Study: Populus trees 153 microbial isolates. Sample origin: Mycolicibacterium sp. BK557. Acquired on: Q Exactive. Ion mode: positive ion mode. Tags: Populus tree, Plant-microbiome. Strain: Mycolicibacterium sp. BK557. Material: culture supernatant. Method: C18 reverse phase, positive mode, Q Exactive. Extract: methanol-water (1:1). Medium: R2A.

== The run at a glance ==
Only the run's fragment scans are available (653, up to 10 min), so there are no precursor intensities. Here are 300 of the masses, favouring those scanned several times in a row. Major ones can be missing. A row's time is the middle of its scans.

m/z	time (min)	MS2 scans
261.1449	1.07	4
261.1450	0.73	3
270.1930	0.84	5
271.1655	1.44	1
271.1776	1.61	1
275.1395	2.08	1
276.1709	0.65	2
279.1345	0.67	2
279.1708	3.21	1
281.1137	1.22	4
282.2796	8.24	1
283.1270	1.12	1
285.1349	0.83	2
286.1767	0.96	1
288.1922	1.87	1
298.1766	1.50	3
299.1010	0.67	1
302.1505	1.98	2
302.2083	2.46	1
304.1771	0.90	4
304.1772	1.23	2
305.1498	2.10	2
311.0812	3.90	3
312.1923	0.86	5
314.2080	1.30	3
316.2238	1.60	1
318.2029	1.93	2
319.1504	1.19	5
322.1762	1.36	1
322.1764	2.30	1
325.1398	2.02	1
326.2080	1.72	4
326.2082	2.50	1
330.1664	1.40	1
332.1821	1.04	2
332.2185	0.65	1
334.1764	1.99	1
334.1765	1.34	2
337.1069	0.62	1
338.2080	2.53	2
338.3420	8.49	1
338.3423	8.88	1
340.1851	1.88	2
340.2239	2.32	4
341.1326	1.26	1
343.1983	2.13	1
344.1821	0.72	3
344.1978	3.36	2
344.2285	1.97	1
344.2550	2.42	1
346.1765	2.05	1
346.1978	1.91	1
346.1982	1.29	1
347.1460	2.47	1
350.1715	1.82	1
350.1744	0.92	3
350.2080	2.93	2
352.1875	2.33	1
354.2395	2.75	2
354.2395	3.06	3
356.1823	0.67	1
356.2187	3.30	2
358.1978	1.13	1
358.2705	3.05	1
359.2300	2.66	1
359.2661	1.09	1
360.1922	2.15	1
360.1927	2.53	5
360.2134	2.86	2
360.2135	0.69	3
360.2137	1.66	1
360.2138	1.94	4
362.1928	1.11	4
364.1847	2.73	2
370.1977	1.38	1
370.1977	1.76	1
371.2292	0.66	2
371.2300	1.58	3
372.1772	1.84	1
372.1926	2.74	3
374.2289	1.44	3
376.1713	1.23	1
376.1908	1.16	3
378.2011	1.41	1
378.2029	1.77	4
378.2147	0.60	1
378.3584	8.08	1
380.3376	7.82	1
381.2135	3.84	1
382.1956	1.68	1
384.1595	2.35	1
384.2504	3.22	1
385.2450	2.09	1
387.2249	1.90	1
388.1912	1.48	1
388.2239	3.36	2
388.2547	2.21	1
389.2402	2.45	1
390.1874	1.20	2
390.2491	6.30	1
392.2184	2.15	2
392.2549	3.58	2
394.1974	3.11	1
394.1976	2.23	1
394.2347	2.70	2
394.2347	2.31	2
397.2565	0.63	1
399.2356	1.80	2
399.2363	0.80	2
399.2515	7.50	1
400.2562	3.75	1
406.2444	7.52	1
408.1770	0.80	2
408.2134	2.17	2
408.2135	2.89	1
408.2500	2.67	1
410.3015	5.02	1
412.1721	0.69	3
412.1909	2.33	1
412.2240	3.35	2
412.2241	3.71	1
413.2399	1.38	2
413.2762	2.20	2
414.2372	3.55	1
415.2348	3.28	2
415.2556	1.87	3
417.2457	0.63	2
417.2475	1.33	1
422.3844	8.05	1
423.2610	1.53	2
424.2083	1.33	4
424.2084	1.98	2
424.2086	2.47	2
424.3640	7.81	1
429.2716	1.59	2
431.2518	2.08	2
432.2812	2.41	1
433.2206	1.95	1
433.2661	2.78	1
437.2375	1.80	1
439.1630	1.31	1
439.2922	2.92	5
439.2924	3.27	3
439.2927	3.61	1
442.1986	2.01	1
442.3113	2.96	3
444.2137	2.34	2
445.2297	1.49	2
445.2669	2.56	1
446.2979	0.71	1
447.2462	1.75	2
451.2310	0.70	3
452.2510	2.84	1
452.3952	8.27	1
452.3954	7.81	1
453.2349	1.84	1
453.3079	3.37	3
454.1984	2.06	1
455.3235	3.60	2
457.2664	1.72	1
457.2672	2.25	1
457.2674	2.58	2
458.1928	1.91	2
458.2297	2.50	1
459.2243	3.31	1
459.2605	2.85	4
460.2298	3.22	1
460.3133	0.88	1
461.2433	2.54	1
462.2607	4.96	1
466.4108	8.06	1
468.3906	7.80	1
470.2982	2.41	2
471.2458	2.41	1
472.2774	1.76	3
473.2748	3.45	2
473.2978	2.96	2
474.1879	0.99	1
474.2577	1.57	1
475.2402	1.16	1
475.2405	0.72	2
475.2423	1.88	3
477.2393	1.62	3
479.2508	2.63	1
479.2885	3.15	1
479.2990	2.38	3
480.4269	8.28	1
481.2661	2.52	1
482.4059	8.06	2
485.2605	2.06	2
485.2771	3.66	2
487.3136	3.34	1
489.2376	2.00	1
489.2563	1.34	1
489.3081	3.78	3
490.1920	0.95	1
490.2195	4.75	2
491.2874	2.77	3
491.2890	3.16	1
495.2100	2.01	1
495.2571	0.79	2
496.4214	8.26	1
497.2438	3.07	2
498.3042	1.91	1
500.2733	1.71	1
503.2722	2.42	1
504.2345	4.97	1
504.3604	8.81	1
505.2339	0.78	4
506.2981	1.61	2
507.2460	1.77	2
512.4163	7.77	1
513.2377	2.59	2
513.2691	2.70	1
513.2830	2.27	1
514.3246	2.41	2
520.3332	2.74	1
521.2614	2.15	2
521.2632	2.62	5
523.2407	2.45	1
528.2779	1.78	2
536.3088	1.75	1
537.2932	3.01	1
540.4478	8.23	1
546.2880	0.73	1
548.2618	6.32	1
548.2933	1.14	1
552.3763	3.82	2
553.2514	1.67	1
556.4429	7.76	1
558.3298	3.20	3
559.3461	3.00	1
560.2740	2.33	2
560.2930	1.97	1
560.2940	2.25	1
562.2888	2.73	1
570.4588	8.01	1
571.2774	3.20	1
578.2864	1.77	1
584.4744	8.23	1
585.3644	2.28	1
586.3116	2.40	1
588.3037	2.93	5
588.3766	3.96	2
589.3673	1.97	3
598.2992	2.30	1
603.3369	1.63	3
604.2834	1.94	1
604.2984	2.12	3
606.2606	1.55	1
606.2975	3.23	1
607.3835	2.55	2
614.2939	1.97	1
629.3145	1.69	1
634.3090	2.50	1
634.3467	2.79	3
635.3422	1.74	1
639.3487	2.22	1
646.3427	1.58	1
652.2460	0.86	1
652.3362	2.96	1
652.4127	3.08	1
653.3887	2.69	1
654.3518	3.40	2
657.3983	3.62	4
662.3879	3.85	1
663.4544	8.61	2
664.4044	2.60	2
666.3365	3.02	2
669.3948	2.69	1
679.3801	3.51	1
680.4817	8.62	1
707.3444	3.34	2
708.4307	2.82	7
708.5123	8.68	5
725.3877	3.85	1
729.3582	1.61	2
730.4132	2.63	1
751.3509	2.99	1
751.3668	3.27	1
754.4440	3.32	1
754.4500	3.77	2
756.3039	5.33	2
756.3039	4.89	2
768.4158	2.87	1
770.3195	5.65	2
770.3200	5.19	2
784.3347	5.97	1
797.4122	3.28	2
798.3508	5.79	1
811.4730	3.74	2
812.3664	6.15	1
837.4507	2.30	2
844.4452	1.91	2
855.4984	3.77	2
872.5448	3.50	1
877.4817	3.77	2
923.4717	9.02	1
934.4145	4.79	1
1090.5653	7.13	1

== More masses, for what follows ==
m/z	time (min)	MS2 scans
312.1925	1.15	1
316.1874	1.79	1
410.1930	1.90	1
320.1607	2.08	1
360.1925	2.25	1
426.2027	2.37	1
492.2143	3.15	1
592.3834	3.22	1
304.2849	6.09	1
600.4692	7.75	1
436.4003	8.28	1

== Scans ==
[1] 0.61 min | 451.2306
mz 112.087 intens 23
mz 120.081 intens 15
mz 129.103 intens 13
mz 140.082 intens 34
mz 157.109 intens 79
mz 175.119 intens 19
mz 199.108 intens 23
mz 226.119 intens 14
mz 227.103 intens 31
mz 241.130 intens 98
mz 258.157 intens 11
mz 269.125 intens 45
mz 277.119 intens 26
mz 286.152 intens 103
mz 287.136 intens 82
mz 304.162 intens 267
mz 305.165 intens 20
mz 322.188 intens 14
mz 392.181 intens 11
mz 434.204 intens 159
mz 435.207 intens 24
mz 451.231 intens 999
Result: Tentatively Arg-Glu-Phe, NC(N)=NCCCC(N)C(=O)NC(CCC(=O)O)C(=O)NC(Cc1ccccc1)C(=O)O or a related isomer (C20H30N6O6, [M+H]+). (p = 0.52).
Ranked candidates for C20H30N6O6 [M+H]+:
  Arg-Glu-Phe, NC(N)=NCCCC(N)C(=O)NC(CCC(=O)O)C(=O)NC(Cc1ccccc1)C(=O)O 0.22
  not listed 0.78
Annotated peaks:
  112.087: C5H10N3+
  120.081: C8H10N+
  140.082: C6H10N3O+
  157.109: C6H13N4O+
  175.119: C6H15N4O2+
  199.108: C9H15N2O3+
  226.119: C10H16N3O3+
  227.103: C10H15N2O4+
  241.130: C10H17N4O3+
  258.157: C10H20N5O3+
  269.125: C11H17N4O4+
  277.119: C14H17N2O4+
  286.152: C11H20N5O4+
  287.136: C11H19N4O5+
  304.162: C11H22N5O5+
  322.188: C15H24N5O3+
  392.181: C19H26N3O6+ (CH5N3 lost)
  434.204: C20H28N5O6+ (NH3 lost)
  451.231: precursor

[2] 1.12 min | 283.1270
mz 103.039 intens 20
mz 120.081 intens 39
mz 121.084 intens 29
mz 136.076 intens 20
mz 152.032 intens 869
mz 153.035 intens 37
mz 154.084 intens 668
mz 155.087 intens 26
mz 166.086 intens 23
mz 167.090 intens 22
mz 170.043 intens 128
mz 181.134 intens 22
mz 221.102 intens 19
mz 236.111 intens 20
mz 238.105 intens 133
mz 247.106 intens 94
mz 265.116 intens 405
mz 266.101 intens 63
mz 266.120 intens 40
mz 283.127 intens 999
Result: Tentatively gamma-Glutamylleucine, CC(C)CC(NC(=O)CCC(N)C(=O)O)C(=O)O or a related isomer (C11H20N2O5, [M+Na]+). (p = 0.53).
Ranked candidates for C11H20N2O5 [M+Na]+:
  gamma-Glutamylleucine, CC(C)CC(NC(=O)CCC(N)C(=O)O)C(=O)O 0.15
  gamma-Glu-Ile, CCC(C)C(NC(=O)CCC(N)C(=O)O)C(=O)O 0.05
  not listed 0.80
Annotated peaks:
  120.081: C8H10N+
  152.032: C5H7NNaO3+
  154.084: C6H13NNaO2+
  170.043: C5H9NNaO4+
  238.105: C10H17NNaO4+ (CH3NO lost)
  265.116: C11H18N2NaO4+ (H2O lost)
  266.101: C11H17NNaO5+ (NH3 lost)
  283.127: precursor

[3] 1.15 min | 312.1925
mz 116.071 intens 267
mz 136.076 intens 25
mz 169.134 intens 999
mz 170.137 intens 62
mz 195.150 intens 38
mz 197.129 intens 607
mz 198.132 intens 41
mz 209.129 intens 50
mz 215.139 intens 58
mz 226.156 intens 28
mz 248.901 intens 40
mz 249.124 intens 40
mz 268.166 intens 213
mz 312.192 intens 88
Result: Tentatively Pro-Val-Pro, CC(C)C(NC(=O)C1CCCN1)C(=O)N1CCCC1C(=O)O or a related isomer (C15H25N3O4, [M+H]+). (p = 0.52). Class: Carboxylic acids and derivatives.
Ranked candidates for C15H25N3O4 [M+H]+:
  Pro-Val-Pro, CC(C)C(NC(=O)C1CCCN1)C(=O)N1CCCC1C(=O)O 0.47
  Val-pro-pro, CC(C)C(N)C(=O)N1CCCC1C(=O)N1CCCC1C(=O)O 0.11
  not listed 0.42
Annotated peaks:
  116.071: C5H10NO2+
  169.134: C9H17N2O+
  197.129: C10H17N2O2+
  209.129: C11H17N2O2+
  215.139: C10H19N2O3+ (C5H7NO lost)
  268.166: C13H22N3O3+ (C2H4O lost)
  312.192: precursor

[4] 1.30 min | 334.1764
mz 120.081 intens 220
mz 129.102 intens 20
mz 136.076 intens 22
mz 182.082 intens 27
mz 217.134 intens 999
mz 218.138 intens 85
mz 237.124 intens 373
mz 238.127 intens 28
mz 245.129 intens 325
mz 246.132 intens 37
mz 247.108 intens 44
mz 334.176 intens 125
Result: Tentatively Pro-Phe-Ala, CC(NC(=O)C(Cc1ccccc1)NC(=O)C1CCCN1)C(=O)O or a related isomer (C17H23N3O4, [M+H]+). (p = 0.52).
Ranked candidates for C17H23N3O4 [M+H]+:
  Pro-Phe-Ala, CC(NC(=O)C(Cc1ccccc1)NC(=O)C1CCCN1)C(=O)O 0.42
  not listed 0.58
Annotated peaks:
  120.081: C8H10N+
  217.134: C13H17N2O+
  237.124: C12H17N2O3+ (C5H7NO lost)
  245.129: C14H17N2O2+ (C3H7NO2 lost)
  247.108: C13H15N2O3+ (C4H9NO lost)
  334.176: precursor

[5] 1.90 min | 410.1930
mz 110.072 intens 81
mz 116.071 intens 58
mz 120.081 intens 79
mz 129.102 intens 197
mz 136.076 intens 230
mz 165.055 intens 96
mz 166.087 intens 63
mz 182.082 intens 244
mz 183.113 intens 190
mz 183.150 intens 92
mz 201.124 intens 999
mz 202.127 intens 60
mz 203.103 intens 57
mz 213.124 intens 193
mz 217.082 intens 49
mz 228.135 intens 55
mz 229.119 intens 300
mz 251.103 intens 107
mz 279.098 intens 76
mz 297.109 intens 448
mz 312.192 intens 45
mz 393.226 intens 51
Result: Tentatively Ile-Asp-Tyr, CCC(C)C(N)C(=O)NC(CC(=O)O)C(=O)NC(Cc1ccc(O)cc1)C(=O)O or a related isomer (C19H27N3O7, [M+H]+). (p = 0.51).
Annotated peaks:
  110.072: C5H8N3+
  116.071: C5H10NO2+
  120.081: C8H10N+
  136.076: C8H10NO+
  165.055: C9H9O3+
  166.087: C9H12NO2+
  182.082: C9H12NO3+
  183.113: C9H15N2O2+
  183.150: C10H19N2O+
  201.124: C9H17N2O3+
  203.103: C8H15N2O4+
  213.124: C10H17N2O3+
  217.082: C8H13N2O5+
  228.135: C10H18N3O3+
  229.119: C10H17N2O4+
  251.103: C12H15N2O4+
  279.098: C13H15N2O5+
  297.109: C13H17N2O6+
  312.192: C15H26N3O4+ (C4H2O3 lost)

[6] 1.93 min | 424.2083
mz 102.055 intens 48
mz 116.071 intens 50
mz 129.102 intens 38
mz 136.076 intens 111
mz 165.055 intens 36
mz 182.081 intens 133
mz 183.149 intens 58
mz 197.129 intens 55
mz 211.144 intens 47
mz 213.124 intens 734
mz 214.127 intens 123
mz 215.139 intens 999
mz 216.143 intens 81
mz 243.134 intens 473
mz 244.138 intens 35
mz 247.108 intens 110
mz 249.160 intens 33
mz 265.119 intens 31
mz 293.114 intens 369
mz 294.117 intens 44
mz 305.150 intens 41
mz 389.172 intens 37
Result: Tentatively Ile-Tyr-Glu, CCC(C)C(N)C(=O)NC(Cc1ccc(O)cc1)C(=O)NC(CCC(=O)O)C(=O)O or a related isomer (C20H29N3O7, [M+H]+). (p = 0.52).
Annotated peaks:
  102.055: C4H8NO2+
  116.071: C5H10NO2+
  136.076: C8H10NO+
  182.081: C9H12NO3+
  183.149: C10H19N2O+
  197.129: C10H17N2O2+
  211.144: C11H19N2O2+
  213.124: C10H17N2O3+
  215.139: C10H19N2O3+
  243.134: C11H19N2O4+
  247.108: C13H15N2O3+
  293.114: C14H17N2O5+
  305.150: C16H21N2O4+

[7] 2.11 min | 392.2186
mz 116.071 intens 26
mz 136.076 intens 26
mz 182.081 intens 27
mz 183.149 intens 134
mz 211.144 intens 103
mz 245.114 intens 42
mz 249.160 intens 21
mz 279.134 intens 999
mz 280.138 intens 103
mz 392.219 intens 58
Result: Tentatively Ile-Pro-Tyr, CCC(C)C(N)C(=O)N1CCCC1C(=O)NC(Cc1ccc(O)cc1)C(=O)O or a related isomer (C20H29N3O5, [M+H]+). (p = 0.52). Class: Carboxylic acids and derivatives.
Ranked candidates for C20H29N3O5 [M+H]+:
  Ile-Pro-Tyr, CCC(C)C(N)C(=O)N1CCCC1C(=O)NC(Cc1ccc(O)cc1)C(=O)O 0.16
  Leu-Pro-Tyr, CC(C)CC(N)C(=O)N1CCCC1C(=O)NC(Cc1ccc(O)cc1)C(=O)O 0.11
  not listed 0.73
Annotated peaks:
  183.149: C10H19N2O+
  211.144: C11H19N2O2+
  245.114: C10H17N2O5+
  279.134: C14H19N2O4+
  392.219: precursor

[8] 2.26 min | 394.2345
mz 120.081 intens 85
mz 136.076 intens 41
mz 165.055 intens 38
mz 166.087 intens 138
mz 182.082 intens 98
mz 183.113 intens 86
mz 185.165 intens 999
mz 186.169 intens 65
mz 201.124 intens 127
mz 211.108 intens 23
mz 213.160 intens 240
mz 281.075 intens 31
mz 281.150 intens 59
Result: Tentatively Val-Leu-Tyr, CC(C)CC(NC(=O)C(N)C(C)C)C(=O)NC(Cc1ccc(O)cc1)C(=O)O or a related isomer (C20H31N3O5, [M+H]+). (p = 0.52). Class: Polypeptides.
Annotated peaks:
  120.081: C8H10N+
  136.076: C8H10NO+
  166.087: C9H12NO2+
  182.082: C9H12NO3+
  183.113: C9H15N2O2+
  185.165: C10H21N2O+
  201.124: C9H17N2O3+
  213.160: C11H21N2O2+
  281.150: C14H21N2O4+

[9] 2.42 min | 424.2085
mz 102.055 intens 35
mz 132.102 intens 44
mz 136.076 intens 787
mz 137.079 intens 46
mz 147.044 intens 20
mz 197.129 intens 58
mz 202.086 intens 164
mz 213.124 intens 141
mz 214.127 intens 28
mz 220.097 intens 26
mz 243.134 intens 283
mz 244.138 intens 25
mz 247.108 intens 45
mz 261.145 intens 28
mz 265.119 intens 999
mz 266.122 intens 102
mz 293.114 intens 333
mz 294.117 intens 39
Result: Tentatively Tyr-Leu-Glu, CC(C)CC(NC(=O)C(N)Cc1ccc(O)cc1)C(=O)NC(CCC(=O)O)C(=O)O or a related isomer (C20H29N3O7, [M+H]+). (p = 0.51).
Annotated peaks:
  132.102: C6H14NO2+
  136.076: C8H10NO+
  197.129: C10H17N2O2+
  202.086: C12H12NO2+
  213.124: C10H17N2O3+
  243.134: C11H19N2O4+
  247.108: C13H15N2O3+
  265.119: C13H17N2O4+
  293.114: C14H17N2O5+

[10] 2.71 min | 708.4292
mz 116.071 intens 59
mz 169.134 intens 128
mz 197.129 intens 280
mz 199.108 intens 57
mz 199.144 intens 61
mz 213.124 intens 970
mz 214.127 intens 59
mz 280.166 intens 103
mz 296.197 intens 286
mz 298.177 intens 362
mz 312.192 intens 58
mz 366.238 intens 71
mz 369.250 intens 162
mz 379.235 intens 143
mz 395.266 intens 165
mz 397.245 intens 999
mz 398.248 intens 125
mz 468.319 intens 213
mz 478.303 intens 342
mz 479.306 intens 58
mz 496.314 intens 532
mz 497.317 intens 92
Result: Likely CC(C)C(NC(=O)C(NC(=O)C1CCCN1C(=O)C(N)C(C)O)C(C)C)C(=O)NC(C(=O)N1CCCC1C(=O)N1CCCC1C(=O)O)C(C)C or a close isomer (C34H57N7O9, [M+H]+). (p = 0.80). Class: Polypeptides.
Annotated peaks:
  116.071: C5H10NO2+
  169.134: C9H17N2O+
  197.129: C10H17N2O2+
  199.108: C9H15N2O3+
  199.144: C10H19N2O2+
  213.124: C10H17N2O3+
  280.166: C14H22N3O3+
  296.197: C15H26N3O3+
  369.250: C18H33N4O4+
  379.235: C19H31N4O4+
  395.266: C20H35N4O4+
  397.245: C19H33N4O5+
  496.314: C24H42N5O6+

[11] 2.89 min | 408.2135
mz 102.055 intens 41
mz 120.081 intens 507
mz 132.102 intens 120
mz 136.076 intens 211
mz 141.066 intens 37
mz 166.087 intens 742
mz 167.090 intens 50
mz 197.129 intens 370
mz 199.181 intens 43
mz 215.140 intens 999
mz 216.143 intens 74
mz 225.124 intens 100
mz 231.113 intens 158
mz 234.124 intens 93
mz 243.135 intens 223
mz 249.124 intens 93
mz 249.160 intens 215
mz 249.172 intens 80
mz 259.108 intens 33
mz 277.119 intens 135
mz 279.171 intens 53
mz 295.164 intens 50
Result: Tentatively Glu-Leu-Phe, CC(C)CC(NC(=O)C(N)CCC(=O)O)C(=O)NC(Cc1ccccc1)C(=O)O or a related isomer (C20H29N3O6, [M+H]+). (p = 0.52).
Ranked candidates for C20H29N3O6 [M+H]+:
  Glu-Leu-Phe, CC(C)CC(NC(=O)C(N)CCC(=O)O)C(=O)NC(Cc1ccccc1)C(=O)O 0.27
  not listed 0.73
Annotated peaks:
  102.055: C4H8NO2+
  120.081: C8H10N+
  132.102: C6H14NO2+
  136.076: C8H10NO+
  166.087: C9H12NO2+
  197.129: C10H17N2O2+
  199.181: C11H23N2O+
  215.140: C10H19N2O3+
  225.124: C11H17N2O3+
  231.113: C13H15N2O2+
  234.124: C12H16N3O2+
  243.135: C11H19N2O4+
  249.124: C13H17N2O3+
  249.160: C14H21N2O2+
  277.119: C14H17N2O4+
  279.171: C15H23N2O3+

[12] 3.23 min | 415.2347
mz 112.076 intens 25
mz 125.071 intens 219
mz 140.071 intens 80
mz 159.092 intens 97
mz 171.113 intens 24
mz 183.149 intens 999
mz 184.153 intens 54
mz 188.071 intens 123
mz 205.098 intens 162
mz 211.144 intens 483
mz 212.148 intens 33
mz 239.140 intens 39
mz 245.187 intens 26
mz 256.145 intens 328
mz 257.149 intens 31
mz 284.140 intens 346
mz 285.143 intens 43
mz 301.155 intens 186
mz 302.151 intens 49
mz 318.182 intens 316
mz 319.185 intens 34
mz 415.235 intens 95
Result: Tentatively CCC(C)C(NC(=O)C(Cc1c[nH]c2ccccc12)NC(=O)C1CCCN1)C(=O)O or a related isomer (C22H30N4O4, [M+H]+). (p = 0.51). Class: Carboxylic acids and derivatives.
Annotated peaks:
  125.071: C6H9N2O+
  140.071: C7H10NO2+
  159.092: C10H11N2+
  183.149: C10H19N2O+
  188.071: C11H10NO2+
  205.098: C11H13N2O2+
  211.144: C11H19N2O2+
  256.145: C15H18N3O+
  284.140: C16H18N3O2+
  301.155: C17H21N2O3+
  302.151: C16H20N3O3+
  318.182: C17H24N3O3+ (C5H7NO lost)
  415.235: precursor

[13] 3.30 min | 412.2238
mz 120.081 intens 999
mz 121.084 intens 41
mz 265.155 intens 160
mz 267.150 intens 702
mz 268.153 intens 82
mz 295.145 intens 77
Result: Likely Phe-Phe-Val, CC(C)C(NC(=O)C(Cc1ccccc1)NC(=O)C(N)Cc1ccccc1)C(=O)O or a close isomer (C23H29N3O4, [M+H]+). (p = 0.73).
Annotated peaks:
  120.081: C8H10N+
  265.155: C14H21N2O3+
  267.150: C17H19N2O+
  295.145: C18H19N2O2+

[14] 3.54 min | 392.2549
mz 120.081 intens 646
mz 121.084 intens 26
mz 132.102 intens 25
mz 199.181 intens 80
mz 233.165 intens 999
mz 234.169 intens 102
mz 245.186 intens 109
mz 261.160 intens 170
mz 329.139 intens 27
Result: Tentatively Phe-Leu-Leu, CC(C)CC(NC(=O)C(CC(C)C)NC(=O)C(N)Cc1ccccc1)C(=O)O or a related isomer (C21H33N3O4, [M+H]+). (p = 0.53).
Ranked candidates for C21H33N3O4 [M+H]+:
  Phe-Leu-Leu, CC(C)CC(NC(=O)C(CC(C)C)NC(=O)C(N)Cc1ccccc1)C(=O)O 0.34
  Phe-Leu-Ile, CCC(C)C(NC(=O)C(CC(C)C)NC(=O)C(N)Cc1ccccc1)C(=O)O 0.14
  Phe-Ile-Leu, CCC(C)C(NC(=O)C(N)Cc1ccccc1)C(=O)NC(CC(C)C)C(=O)O 0.08
  Phe-Ile-Ile, CCC(C)C(NC(=O)C(NC(=O)C(N)Cc1ccccc1)C(C)CC)C(=O)O 0.05
  not listed 0.39
Annotated peaks:
  120.081: C8H10N+
  199.181: C11H23N2O+
  233.165: C14H21N2O+
  245.186: C12H25N2O3+
  261.160: C15H21N2O2+

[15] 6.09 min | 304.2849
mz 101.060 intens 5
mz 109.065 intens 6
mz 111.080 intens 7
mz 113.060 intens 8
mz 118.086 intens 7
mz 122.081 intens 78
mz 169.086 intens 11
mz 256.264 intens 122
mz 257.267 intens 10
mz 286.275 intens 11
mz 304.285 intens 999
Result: Tentatively N,N-bis(2-hydroxyethyl)tridecan-1-amine oxide, CCCCCCCCCCCCC[N+]([O-])(CCO)CCO or a related isomer (C17H37NO3, [M+H]+). (p = 0.67).
Annotated peaks:
  101.060: C5H9O2+
  109.065: C7H9O+
  111.080: C7H11O+
  113.060: C6H9O2+
  118.086: C5H12NO2+
  122.081: C4H12NO3+
  256.264: C16H34NO+ (CH4O2 lost)
  286.275: C17H36NO2+ (H2O lost)
  304.285: precursor

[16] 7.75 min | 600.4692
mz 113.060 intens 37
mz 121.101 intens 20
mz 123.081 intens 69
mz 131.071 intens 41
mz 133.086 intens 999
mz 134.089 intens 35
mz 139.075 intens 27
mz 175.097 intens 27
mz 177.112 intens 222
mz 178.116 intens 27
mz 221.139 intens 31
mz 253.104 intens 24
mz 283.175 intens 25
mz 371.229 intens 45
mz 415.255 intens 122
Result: Likely Polidocanol, CCCCCCCCCCCCOCCOCCOCCOCCOCCOCCOCCOCCOCCO or a close isomer (C30H62O10, [M+NH4]+). (p = 0.75).
Annotated peaks:
  123.081: C8H11O+
  131.071: C6H11O3+
  133.086: C6H13O3+
  177.112: C8H17O4+
  371.229: C16H35O9+
  415.255: C18H39O10+

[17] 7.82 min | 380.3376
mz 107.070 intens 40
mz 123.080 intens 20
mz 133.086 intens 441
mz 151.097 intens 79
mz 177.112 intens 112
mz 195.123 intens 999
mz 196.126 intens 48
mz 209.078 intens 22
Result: Tentatively 3,6,9,12-Tetraoxatetracosan-1-ol, CCCCCCCCCCCCOCCOCCOCCOCCO or a related isomer (C20H42O5, [M+NH4]+). (p = 0.56).
Annotated peaks:
  107.070: C4H11O3+
  151.097: C6H15O4+
  195.123: C8H19O5+

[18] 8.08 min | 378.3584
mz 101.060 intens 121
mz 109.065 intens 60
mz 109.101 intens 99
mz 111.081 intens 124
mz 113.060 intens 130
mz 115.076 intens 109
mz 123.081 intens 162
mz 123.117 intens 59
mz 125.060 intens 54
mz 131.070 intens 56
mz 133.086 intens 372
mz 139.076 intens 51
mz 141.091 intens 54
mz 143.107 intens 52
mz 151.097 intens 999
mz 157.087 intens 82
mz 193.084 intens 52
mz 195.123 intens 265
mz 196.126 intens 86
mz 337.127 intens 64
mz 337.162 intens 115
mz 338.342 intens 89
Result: Tentatively 2-[2-(2-pentadecoxyethoxy)ethoxy]ethanol, CCCCCCCCCCCCCCCOCCOCCOCCO or a related isomer (C21H44O4, [M+NH4]+). (p = 0.53).
Annotated peaks:
  101.060: C5H9O2+
  109.065: C7H9O+
  109.101: C8H13+
  111.081: C7H11O+
  113.060: C6H9O2+
  115.076: C6H11O2+
  123.081: C8H11O+
  123.117: C9H15+
  131.070: C6H11O3+
  141.091: C8H13O2+
  143.107: C8H15O2+
  151.097: C6H15O4+

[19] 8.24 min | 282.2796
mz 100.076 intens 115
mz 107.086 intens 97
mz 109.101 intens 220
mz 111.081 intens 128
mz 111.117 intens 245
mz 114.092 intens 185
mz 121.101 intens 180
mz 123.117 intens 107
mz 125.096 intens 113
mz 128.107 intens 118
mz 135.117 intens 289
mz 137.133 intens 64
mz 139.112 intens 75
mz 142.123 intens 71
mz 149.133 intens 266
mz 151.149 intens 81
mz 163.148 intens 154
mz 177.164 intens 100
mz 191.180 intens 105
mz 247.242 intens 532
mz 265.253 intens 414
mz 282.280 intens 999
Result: A weak lead: FA 18:1 amide, C18H35NO, [M+H]+. (p = 0.52).
Annotated peaks:
  100.076: C5H10NO+
  107.086: C8H11+
  109.101: C8H13+
  111.081: C7H11O+
  111.117: C8H15+
  114.092: C6H12NO+
  121.101: C9H13+
  123.117: C9H15+
  125.096: C8H13O+
  128.107: C7H14NO+
  135.117: C10H15+
  137.133: C10H17+
  139.112: C9H15O+
  142.123: C8H16NO+
  149.133: C11H17+
  151.149: C11H19+
  247.242: C18H31+ (H2O + NH3 lost)
  265.253: C18H33O+ (NH3 lost)
  282.280: precursor

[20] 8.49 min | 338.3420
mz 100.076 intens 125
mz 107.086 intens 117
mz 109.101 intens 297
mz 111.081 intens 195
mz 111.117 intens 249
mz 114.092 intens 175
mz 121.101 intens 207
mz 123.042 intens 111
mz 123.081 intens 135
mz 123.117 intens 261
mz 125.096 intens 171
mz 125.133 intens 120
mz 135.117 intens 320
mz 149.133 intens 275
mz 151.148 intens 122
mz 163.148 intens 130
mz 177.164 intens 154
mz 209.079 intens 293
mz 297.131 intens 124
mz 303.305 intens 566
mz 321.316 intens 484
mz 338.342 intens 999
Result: [M+H]+ of C22H43NO. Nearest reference: FA 22:1 amide; the fit is partial. Double-bond position and branching are not determined.
Annotated peaks:
  109.101: C8H13+
  111.117: C8H15+
  114.092: C6H12NO+
  121.101: C9H13+
  123.117: C9H15+
  125.133: C9H17+
  135.117: C10H15+
  149.133: C11H17+
  151.148: C11H19+
  163.148: C12H19+
  177.164: C13H21+
  303.305: C22H39+ (H2O + NH3 lost)
  321.316: C22H41O+ (NH3 lost)
  338.342: precursor

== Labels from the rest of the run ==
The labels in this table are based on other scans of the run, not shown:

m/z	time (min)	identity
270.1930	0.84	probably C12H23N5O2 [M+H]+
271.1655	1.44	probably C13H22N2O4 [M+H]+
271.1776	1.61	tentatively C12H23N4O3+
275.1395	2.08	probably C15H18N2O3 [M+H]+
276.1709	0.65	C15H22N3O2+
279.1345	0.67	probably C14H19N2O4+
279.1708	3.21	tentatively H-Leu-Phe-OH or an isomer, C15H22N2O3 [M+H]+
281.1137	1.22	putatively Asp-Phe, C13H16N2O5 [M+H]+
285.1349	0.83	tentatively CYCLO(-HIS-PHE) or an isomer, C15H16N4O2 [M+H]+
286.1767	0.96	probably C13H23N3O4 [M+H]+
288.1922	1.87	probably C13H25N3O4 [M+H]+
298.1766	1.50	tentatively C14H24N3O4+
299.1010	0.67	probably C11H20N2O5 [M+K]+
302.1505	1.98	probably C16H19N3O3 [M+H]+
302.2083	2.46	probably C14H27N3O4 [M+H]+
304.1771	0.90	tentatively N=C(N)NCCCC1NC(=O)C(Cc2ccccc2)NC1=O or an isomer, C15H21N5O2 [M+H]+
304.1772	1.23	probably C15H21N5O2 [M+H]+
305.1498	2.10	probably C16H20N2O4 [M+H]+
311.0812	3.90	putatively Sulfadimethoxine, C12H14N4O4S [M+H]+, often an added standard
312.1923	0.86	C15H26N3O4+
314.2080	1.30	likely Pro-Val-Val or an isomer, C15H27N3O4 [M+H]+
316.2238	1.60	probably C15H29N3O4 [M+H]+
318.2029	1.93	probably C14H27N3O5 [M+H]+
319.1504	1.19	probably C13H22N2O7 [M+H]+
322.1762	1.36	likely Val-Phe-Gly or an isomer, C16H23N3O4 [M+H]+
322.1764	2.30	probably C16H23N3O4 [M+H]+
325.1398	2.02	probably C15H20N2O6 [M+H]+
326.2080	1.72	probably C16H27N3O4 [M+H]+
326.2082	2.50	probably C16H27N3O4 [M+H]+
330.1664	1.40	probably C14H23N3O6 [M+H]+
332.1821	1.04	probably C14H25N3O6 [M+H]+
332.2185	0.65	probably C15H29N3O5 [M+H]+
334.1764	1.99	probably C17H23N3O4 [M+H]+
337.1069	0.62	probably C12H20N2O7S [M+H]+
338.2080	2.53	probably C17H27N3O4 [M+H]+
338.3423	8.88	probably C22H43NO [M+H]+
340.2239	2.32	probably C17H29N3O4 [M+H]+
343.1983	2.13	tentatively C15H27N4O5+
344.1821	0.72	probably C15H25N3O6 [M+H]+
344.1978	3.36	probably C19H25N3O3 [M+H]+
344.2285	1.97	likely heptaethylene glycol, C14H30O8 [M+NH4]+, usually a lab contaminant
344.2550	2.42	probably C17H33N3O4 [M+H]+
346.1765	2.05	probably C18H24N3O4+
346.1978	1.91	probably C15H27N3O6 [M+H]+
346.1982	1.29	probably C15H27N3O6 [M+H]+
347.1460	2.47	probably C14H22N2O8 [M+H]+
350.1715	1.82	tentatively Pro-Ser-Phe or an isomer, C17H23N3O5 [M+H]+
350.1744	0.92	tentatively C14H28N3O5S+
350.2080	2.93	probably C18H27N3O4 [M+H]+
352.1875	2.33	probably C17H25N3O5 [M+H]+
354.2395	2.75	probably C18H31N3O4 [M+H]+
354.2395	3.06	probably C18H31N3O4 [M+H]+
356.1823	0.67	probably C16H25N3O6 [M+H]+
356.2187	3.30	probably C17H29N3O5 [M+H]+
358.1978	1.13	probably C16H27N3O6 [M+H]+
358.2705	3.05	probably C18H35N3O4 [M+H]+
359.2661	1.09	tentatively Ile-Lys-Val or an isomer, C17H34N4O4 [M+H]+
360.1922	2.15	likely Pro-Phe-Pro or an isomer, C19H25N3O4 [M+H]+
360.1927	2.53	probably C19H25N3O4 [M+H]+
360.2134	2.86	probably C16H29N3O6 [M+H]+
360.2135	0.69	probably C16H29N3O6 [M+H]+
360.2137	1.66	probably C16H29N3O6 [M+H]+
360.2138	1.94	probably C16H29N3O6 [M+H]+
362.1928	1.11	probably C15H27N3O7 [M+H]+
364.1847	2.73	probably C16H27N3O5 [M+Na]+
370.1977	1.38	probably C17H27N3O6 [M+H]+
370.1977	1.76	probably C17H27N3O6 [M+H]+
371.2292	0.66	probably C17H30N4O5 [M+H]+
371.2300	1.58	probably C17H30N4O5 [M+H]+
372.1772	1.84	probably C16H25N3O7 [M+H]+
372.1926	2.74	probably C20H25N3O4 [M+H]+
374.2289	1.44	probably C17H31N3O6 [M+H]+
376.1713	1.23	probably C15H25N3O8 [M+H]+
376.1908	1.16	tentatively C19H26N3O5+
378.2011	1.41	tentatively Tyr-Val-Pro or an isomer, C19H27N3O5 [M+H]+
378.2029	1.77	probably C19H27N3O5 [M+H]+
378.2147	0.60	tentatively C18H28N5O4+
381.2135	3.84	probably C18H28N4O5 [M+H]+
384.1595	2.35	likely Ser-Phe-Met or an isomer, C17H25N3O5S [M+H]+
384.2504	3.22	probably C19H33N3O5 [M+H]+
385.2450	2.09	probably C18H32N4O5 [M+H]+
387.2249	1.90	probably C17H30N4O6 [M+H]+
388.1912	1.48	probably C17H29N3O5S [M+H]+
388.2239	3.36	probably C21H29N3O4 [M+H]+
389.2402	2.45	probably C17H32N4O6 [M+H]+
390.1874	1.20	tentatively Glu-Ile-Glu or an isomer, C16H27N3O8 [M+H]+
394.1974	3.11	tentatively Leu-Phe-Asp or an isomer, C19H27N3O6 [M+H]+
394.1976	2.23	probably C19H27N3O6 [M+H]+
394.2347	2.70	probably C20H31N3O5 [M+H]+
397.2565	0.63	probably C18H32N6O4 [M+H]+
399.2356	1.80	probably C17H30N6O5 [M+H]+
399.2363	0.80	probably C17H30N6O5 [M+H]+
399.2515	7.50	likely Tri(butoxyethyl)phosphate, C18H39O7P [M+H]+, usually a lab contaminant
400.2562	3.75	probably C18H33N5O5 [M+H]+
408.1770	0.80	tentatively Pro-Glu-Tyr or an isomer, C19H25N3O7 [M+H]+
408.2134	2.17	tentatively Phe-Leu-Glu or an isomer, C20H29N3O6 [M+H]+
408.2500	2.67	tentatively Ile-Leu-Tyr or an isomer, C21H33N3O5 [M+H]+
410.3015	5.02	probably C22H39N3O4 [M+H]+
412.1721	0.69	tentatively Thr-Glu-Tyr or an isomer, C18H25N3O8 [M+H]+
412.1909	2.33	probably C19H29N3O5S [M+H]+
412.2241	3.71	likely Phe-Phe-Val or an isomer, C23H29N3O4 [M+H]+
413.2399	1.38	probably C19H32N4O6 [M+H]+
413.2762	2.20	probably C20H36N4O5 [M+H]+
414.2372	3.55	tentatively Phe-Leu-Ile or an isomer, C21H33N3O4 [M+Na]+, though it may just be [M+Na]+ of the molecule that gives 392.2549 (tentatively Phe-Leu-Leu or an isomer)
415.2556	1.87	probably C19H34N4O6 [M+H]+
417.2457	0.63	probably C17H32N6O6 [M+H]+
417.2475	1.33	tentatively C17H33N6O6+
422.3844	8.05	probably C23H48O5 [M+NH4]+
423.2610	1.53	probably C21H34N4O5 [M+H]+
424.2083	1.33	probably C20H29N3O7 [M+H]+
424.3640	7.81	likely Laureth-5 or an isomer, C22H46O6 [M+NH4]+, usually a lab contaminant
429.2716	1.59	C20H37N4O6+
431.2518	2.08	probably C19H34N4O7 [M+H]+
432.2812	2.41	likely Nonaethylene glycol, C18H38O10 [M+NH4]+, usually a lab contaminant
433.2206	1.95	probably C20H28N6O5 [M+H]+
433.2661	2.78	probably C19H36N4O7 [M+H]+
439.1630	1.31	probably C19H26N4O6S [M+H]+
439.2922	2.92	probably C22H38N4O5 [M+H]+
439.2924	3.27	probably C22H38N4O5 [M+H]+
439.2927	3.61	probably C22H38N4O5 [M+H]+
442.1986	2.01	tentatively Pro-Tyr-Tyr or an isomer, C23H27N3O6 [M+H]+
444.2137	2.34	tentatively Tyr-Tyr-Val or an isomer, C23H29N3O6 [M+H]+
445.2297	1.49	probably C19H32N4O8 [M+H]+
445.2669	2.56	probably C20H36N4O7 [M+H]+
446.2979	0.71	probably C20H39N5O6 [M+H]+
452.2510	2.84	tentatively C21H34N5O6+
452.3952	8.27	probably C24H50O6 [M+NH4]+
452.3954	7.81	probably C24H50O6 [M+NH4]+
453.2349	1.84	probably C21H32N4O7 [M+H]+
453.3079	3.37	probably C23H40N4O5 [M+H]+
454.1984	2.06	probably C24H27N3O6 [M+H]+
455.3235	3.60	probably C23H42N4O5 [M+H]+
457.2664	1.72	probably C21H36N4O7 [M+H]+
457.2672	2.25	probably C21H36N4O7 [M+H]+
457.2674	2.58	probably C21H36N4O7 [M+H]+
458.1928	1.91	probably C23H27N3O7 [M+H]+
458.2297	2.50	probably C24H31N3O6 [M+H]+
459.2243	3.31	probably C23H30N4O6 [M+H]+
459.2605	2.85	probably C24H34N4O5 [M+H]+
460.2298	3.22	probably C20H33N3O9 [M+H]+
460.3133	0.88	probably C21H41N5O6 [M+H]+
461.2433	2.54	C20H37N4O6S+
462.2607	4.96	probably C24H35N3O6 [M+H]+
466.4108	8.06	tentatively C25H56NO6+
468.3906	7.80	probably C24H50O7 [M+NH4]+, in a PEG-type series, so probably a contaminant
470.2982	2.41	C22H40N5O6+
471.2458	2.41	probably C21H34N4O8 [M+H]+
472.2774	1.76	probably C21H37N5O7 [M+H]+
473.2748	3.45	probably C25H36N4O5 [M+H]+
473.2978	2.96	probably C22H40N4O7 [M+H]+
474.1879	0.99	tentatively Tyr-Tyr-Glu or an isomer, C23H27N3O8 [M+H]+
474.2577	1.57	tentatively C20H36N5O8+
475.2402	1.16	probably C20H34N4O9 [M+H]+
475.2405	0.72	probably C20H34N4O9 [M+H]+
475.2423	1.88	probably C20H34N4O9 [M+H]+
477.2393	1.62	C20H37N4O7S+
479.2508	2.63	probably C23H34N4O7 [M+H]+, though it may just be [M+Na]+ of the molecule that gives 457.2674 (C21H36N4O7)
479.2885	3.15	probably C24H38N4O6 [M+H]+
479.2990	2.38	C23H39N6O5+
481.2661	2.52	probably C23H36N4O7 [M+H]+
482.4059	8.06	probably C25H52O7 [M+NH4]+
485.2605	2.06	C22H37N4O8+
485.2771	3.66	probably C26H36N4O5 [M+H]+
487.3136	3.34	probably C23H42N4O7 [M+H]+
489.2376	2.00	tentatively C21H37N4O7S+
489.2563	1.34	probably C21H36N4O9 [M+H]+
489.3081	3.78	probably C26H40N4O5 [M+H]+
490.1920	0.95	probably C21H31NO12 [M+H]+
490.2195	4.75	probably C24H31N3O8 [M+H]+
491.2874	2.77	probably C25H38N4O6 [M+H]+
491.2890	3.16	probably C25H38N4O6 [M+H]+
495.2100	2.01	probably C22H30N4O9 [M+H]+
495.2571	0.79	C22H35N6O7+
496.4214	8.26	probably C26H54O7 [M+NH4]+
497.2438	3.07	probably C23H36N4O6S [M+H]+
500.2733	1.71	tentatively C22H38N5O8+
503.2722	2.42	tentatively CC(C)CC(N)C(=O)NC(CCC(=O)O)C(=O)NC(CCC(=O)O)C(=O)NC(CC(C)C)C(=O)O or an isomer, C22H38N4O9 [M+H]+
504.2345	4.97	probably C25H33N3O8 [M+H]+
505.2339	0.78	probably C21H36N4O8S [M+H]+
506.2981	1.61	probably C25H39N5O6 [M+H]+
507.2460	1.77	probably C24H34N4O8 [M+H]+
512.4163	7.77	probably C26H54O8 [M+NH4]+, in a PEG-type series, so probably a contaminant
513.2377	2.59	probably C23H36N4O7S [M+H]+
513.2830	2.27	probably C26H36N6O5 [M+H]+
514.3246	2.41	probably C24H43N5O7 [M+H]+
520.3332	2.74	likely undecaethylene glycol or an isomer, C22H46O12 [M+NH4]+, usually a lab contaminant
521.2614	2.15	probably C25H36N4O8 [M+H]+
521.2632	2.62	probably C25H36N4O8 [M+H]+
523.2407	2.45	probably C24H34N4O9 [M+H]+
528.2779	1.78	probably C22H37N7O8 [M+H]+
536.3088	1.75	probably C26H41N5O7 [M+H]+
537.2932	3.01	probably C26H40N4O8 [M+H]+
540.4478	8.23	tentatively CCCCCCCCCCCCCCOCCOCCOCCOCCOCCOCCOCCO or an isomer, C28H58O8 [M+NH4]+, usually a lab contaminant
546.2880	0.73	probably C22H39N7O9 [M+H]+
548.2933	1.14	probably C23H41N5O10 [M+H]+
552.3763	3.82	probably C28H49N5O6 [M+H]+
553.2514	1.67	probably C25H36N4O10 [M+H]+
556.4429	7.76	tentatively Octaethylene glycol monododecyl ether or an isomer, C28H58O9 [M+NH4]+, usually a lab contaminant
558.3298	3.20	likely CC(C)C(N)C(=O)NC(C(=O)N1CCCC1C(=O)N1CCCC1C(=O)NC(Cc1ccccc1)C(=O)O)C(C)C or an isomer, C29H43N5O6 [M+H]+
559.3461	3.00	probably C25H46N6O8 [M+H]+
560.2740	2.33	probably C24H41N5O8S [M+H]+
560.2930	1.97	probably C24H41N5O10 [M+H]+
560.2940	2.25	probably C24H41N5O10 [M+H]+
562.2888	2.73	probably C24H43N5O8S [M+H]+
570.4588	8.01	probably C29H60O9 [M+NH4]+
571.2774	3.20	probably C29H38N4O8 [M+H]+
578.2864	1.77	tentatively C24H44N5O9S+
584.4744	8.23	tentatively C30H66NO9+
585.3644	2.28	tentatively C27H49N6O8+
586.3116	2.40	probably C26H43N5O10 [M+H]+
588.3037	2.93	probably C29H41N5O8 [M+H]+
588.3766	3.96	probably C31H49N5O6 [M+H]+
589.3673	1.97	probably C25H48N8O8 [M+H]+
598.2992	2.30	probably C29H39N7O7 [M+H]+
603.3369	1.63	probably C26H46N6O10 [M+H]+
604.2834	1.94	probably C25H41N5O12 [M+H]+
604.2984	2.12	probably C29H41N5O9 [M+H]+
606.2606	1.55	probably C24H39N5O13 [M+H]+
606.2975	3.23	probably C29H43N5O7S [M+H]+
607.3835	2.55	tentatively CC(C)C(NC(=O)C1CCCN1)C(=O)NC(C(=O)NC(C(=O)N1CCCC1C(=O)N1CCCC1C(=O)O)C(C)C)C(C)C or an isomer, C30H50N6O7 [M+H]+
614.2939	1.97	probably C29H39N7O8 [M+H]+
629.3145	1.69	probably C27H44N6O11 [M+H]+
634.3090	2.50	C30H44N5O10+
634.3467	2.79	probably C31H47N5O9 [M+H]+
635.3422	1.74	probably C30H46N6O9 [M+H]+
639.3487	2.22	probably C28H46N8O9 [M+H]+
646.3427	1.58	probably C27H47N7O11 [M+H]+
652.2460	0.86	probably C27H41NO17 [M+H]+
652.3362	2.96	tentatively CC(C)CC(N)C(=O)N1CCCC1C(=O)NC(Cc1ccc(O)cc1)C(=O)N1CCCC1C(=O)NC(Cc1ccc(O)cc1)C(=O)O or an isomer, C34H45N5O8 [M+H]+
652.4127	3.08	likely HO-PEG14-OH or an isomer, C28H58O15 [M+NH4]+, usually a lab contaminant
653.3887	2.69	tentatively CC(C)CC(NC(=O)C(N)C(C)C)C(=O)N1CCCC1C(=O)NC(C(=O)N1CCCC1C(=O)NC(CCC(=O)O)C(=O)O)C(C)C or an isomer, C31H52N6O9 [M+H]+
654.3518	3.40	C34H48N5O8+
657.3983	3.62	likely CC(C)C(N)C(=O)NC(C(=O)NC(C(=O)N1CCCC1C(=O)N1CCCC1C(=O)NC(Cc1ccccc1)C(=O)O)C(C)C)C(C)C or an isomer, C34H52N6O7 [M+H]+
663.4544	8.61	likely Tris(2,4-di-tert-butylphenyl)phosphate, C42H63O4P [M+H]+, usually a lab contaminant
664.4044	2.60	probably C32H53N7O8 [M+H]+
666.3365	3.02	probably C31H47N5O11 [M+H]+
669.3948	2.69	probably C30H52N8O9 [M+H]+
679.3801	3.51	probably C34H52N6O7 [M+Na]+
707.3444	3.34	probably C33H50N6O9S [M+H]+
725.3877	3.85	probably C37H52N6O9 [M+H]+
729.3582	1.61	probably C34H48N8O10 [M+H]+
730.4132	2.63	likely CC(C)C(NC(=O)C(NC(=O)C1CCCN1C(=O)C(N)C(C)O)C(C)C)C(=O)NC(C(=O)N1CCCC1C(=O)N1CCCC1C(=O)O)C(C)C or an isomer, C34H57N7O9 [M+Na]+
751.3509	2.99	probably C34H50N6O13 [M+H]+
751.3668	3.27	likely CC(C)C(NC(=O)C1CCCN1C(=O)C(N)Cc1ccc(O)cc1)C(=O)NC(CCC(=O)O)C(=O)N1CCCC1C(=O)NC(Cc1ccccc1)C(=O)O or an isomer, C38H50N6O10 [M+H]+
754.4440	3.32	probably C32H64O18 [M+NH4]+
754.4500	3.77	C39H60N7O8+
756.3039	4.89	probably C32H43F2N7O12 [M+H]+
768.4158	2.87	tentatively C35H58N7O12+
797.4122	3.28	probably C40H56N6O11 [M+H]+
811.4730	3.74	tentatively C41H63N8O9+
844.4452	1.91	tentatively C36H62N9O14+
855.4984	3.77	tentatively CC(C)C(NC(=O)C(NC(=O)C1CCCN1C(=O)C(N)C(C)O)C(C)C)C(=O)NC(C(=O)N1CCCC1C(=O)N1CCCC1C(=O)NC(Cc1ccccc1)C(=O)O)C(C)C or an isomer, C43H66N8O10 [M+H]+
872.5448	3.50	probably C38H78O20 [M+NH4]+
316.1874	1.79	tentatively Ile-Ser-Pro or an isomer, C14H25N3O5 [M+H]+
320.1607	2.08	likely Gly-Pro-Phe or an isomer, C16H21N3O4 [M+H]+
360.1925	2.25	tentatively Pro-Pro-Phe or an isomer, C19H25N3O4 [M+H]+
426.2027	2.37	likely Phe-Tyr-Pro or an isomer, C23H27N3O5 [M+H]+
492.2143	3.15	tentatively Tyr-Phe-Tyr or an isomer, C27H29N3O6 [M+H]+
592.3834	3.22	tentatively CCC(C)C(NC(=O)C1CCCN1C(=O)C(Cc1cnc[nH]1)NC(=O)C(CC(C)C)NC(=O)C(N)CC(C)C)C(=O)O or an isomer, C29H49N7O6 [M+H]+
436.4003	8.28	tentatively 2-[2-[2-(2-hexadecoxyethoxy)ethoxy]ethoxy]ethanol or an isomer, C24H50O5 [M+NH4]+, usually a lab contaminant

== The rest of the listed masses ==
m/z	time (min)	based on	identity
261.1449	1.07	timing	probably [M+H]+ of the molecule that gives 283.1270 (tentatively gamma-Glutamylleucine or an isomer)
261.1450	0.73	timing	probably [M+H]+ of the molecule that gives 299.1010 (C11H20N2O5)
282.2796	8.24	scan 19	tentatively FA 18:1 amide, C18H35NO [M+H]+, usually a lab contaminant
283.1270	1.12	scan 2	tentatively gamma-Glutamylleucine or an isomer, C11H20N2O5 [M+Na]+
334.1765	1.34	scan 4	tentatively Pro-Phe-Ala or an isomer, C17H23N3O4 [M+H]+
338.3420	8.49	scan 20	tentatively FA 22:1 amide or an isomer, C22H43NO [M+H]+, usually a lab contaminant
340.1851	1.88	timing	probably [M+Na]+ of the molecule that gives 318.2029 (C14H27N3O5)
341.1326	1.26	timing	probably [M+Na]+ of the molecule that gives 319.1504 (C13H22N2O7)
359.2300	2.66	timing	probably [M+NH4]+ of the molecule that gives 364.1847 (C16H27N3O5)
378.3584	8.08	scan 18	tentatively 2-[2-(2-pentadecoxyethoxy)ethoxy]ethanol or an isomer, C21H44O4 [M+NH4]+, usually a lab contaminant
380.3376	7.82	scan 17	tentatively 3,6,9,12-Tetraoxatetracosan-1-ol or an isomer, C20H42O5 [M+NH4]+, usually a lab contaminant
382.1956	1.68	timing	probably [M+Na]+ of the molecule that gives 360.2137 (C16H29N3O6)
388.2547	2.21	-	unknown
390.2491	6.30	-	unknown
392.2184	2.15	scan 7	tentatively Ile-Pro-Tyr or an isomer, C20H29N3O5 [M+H]+
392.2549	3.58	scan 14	tentatively Phe-Leu-Leu or an isomer, C21H33N3O4 [M+H]+
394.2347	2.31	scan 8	tentatively Val-Leu-Tyr or an isomer, C20H31N3O5 [M+H]+
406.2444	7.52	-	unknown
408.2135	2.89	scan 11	tentatively Glu-Leu-Phe or an isomer, C20H29N3O6 [M+H]+
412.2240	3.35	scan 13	likely Phe-Phe-Val or an isomer, C23H29N3O4 [M+H]+
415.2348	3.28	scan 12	tentatively CCC(C)C(NC(=O)C(Cc1c[nH]c2ccccc12)NC(=O)C1CCCN1)C(=O)O or an isomer, C22H30N4O4 [M+H]+
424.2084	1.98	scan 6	tentatively Ile-Tyr-Glu or an isomer, C20H29N3O7 [M+H]+
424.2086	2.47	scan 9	tentatively Tyr-Leu-Glu or an isomer, C20H29N3O7 [M+H]+
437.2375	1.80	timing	probably [M+Na]+ of the molecule that gives 415.2556 (C19H34N4O6)
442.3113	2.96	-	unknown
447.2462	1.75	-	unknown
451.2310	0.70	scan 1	tentatively Arg-Glu-Phe or an isomer, C20H30N6O6 [M+H]+
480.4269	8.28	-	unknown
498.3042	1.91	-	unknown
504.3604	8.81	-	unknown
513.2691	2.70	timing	probably [M+Na]+ of the molecule that gives 491.2874 (C25H38N4O6)
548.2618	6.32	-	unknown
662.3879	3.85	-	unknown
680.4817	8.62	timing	probably [M+NH4]+ of the molecule that gives 663.4544 (likely Tris(2,4-di-tert-butylphenyl)phosphate), usually a lab contaminant
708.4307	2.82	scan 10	likely CC(C)C(NC(=O)C(NC(=O)C1CCCN1C(=O)C(N)C(C)O)C(C)C)C(=O)NC(C(=O)N1CCCC1C(=O)N1CCCC1C(=O)O)C(C)C or an isomer, C34H57N7O9 [M+H]+
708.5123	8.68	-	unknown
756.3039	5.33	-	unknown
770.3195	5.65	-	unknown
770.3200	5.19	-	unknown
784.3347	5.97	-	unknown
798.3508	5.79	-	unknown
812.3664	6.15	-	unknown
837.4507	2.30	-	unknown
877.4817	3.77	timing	probably [M+Na]+ of the molecule that gives 855.4984 (C43H66N8O10)
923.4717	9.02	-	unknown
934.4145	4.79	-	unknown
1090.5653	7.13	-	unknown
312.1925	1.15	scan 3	tentatively Pro-Val-Pro or an isomer, C15H25N3O4 [M+H]+
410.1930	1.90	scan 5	tentatively Ile-Asp-Tyr or an isomer, C19H27N3O7 [M+H]+
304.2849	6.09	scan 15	tentatively N,N-bis(2-hydroxyethyl)tridecan-1-amine oxide or an isomer, C17H37NO3 [M+H]+, usually a lab contaminant
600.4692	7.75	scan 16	likely Polidocanol or an isomer, C30H62O10 [M+NH4]+, usually a lab contaminant

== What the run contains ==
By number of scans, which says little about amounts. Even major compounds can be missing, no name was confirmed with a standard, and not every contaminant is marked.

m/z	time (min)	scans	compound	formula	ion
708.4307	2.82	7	likely CC(C)C(NC(=O)C(NC(=O)C1CCCN1C(=O)C(N)C(C)O)C(C)C)C(=O)NC(C(=O)N1CCCC1C(=O)N1CCCC1C(=O)O)C(C)C or an isomer	C34H57N7O9	[M+H]+
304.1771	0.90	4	tentatively N=C(N)NCCCC1NC(=O)C(Cc2ccccc2)NC1=O or an isomer	C15H21N5O2	[M+H]+
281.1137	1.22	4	putatively Asp-Phe	C13H16N2O5	[M+H]+
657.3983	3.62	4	likely CC(C)C(N)C(=O)NC(C(=O)NC(C(=O)N1CCCC1C(=O)N1CCCC1C(=O)NC(Cc1ccccc1)C(=O)O)C(C)C)C(C)C or an isomer	C34H52N6O7	[M+H]+
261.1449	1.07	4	tentatively gamma-Glutamylleucine or an isomer	C11H20N2O5	probably [M+H]+
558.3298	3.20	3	likely CC(C)C(N)C(=O)NC(C(=O)N1CCCC1C(=O)N1CCCC1C(=O)NC(Cc1ccccc1)C(=O)O)C(C)C or an isomer	C29H43N5O6	[M+H]+
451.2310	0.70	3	tentatively Arg-Glu-Phe or an isomer	C20H30N6O6	[M+H]+
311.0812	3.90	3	putatively Sulfadimethoxine, often an added standard	C12H14N4O4S	[M+H]+
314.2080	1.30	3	likely Pro-Val-Val or an isomer	C15H27N3O4	[M+H]+
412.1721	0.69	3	tentatively Thr-Glu-Tyr or an isomer	C18H25N3O8	[M+H]+
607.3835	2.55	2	tentatively CC(C)C(NC(=O)C1CCCN1)C(=O)NC(C(=O)NC(C(=O)N1CCCC1C(=O)N1CCCC1C(=O)O)C(C)C)C(C)C or an isomer	C30H50N6O7	[M+H]+
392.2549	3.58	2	tentatively Phe-Leu-Leu or an isomer	C21H33N3O4	[M+H]+
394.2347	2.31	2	tentatively Val-Leu-Tyr or an isomer	C20H31N3O5	[M+H]+
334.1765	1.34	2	tentatively Pro-Phe-Ala or an isomer	C17H23N3O4	[M+H]+
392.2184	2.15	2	tentatively Ile-Pro-Tyr or an isomer	C20H29N3O5	[M+H]+
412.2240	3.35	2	likely Phe-Phe-Val or an isomer	C23H29N3O4	[M+H]+
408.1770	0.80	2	tentatively Pro-Glu-Tyr or an isomer	C19H25N3O7	[M+H]+
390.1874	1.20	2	tentatively Glu-Ile-Glu or an isomer	C16H27N3O8	[M+H]+
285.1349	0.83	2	tentatively CYCLO(-HIS-PHE) or an isomer	C15H16N4O2	[M+H]+
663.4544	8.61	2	likely Tris(2,4-di-tert-butylphenyl)phosphate, usually a lab contaminant	C42H63O4P	[M+H]+
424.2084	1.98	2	tentatively Ile-Tyr-Glu or an isomer	C20H29N3O7	[M+H]+
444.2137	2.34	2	tentatively Tyr-Tyr-Val or an isomer	C23H29N3O6	[M+H]+
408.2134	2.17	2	tentatively Phe-Leu-Glu or an isomer	C20H29N3O6	[M+H]+
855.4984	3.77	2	tentatively CC(C)C(NC(=O)C(NC(=O)C1CCCN1C(=O)C(N)C(C)O)C(C)C)C(=O)NC(C(=O)N1CCCC1C(=O)N1CCCC1C(=O)NC(Cc1ccccc1)C(=O)O)C(C)C or an isomer	C43H66N8O10	[M+H]+
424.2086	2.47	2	tentatively Tyr-Leu-Glu or an isomer	C20H29N3O7	[M+H]+
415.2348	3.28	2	tentatively CCC(C)C(NC(=O)C(Cc1c[nH]c2ccccc12)NC(=O)C1CCCN1)C(=O)O or an isomer	C22H30N4O4	[M+H]+
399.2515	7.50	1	likely Tri(butoxyethyl)phosphate, usually a lab contaminant	C18H39O7P	[M+H]+
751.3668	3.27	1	likely CC(C)C(NC(=O)C1CCCN1C(=O)C(N)Cc1ccc(O)cc1)C(=O)NC(CCC(=O)O)C(=O)N1CCCC1C(=O)NC(Cc1ccccc1)C(=O)O or an isomer	C38H50N6O10	[M+H]+
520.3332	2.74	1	likely undecaethylene glycol or an isomer, usually a lab contaminant	C22H46O12	[M+NH4]+
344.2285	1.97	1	likely heptaethylene glycol, usually a lab contaminant	C14H30O8	[M+NH4]+
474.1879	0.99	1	tentatively Tyr-Tyr-Glu or an isomer	C23H27N3O8	[M+H]+
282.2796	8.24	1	tentatively FA 18:1 amide, usually a lab contaminant	C18H35NO	[M+H]+
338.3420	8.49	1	tentatively FA 22:1 amide or an isomer, usually a lab contaminant	C22H43NO	[M+H]+
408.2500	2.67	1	tentatively Ile-Leu-Tyr or an isomer	C21H33N3O5	[M+H]+
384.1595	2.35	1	likely Ser-Phe-Met or an isomer	C17H25N3O5S	[M+H]+
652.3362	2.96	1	tentatively CC(C)CC(N)C(=O)N1CCCC1C(=O)NC(Cc1ccc(O)cc1)C(=O)N1CCCC1C(=O)NC(Cc1ccc(O)cc1)C(=O)O or an isomer	C34H45N5O8	[M+H]+
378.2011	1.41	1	tentatively Tyr-Val-Pro or an isomer	C19H27N3O5	[M+H]+
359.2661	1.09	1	tentatively Ile-Lys-Val or an isomer	C17H34N4O4	[M+H]+
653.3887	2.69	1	tentatively CC(C)CC(NC(=O)C(N)C(C)C)C(=O)N1CCCC1C(=O)NC(C(=O)N1CCCC1C(=O)NC(CCC(=O)O)C(=O)O)C(C)C or an isomer	C31H52N6O9	[M+H]+
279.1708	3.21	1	tentatively H-Leu-Phe-OH or an isomer	C15H22N2O3	[M+H]+
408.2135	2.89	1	tentatively Glu-Leu-Phe or an isomer	C20H29N3O6	[M+H]+
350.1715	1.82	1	tentatively Pro-Ser-Phe or an isomer	C17H23N3O5	[M+H]+
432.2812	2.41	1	likely Nonaethylene glycol, usually a lab contaminant	C18H38O10	[M+NH4]+
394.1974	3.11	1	tentatively Leu-Phe-Asp or an isomer	C19H27N3O6	[M+H]+
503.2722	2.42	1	tentatively CC(C)CC(N)C(=O)NC(CCC(=O)O)C(=O)NC(CCC(=O)O)C(=O)NC(CC(C)C)C(=O)O or an isomer	C22H38N4O9	[M+H]+
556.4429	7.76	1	tentatively Octaethylene glycol monododecyl ether or an isomer, usually a lab contaminant	C28H58O9	[M+NH4]+
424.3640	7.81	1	likely Laureth-5 or an isomer, usually a lab contaminant	C22H46O6	[M+NH4]+
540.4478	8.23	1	tentatively CCCCCCCCCCCCCCOCCOCCOCCOCCOCCOCCOCCO or an isomer, usually a lab contaminant	C28H58O8	[M+NH4]+
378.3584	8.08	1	tentatively 2-[2-(2-pentadecoxyethoxy)ethoxy]ethanol or an isomer, usually a lab contaminant	C21H44O4	[M+NH4]+
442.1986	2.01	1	tentatively Pro-Tyr-Tyr or an isomer	C23H27N3O6	[M+H]+
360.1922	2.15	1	likely Pro-Phe-Pro or an isomer	C19H25N3O4	[M+H]+
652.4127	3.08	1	likely HO-PEG14-OH or an isomer, usually a lab contaminant	C28H58O15	[M+NH4]+
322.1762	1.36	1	likely Val-Phe-Gly or an isomer	C16H23N3O4	[M+H]+
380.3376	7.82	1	tentatively 3,6,9,12-Tetraoxatetracosan-1-ol or an isomer, usually a lab contaminant	C20H42O5	[M+NH4]+
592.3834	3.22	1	tentatively CCC(C)C(NC(=O)C1CCCN1C(=O)C(Cc1cnc[nH]1)NC(=O)C(CC(C)C)NC(=O)C(N)CC(C)C)C(=O)O or an isomer	C29H49N7O6	[M+H]+
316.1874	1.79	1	tentatively Ile-Ser-Pro or an isomer	C14H25N3O5	[M+H]+
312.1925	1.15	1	tentatively Pro-Val-Pro or an isomer	C15H25N3O4	[M+H]+
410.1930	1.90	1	tentatively Ile-Asp-Tyr or an isomer	C19H27N3O7	[M+H]+
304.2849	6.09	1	tentatively N,N-bis(2-hydroxyethyl)tridecan-1-amine oxide or an isomer, usually a lab contaminant	C17H37NO3	[M+H]+
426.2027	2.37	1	likely Phe-Tyr-Pro or an isomer	C23H27N3O5	[M+H]+
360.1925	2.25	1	tentatively Pro-Pro-Phe or an isomer	C19H25N3O4	[M+H]+
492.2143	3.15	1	tentatively Tyr-Phe-Tyr or an isomer	C27H29N3O6	[M+H]+
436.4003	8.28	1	tentatively 2-[2-[2-(2-hexadecoxyethoxy)ethoxy]ethoxy]ethanol or an isomer, usually a lab contaminant	C24H50O5	[M+NH4]+
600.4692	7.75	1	likely Polidocanol or an isomer, usually a lab contaminant	C30H62O10	[M+NH4]+
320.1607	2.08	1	likely Gly-Pro-Phe or an isomer	C16H21N3O4	[M+H]+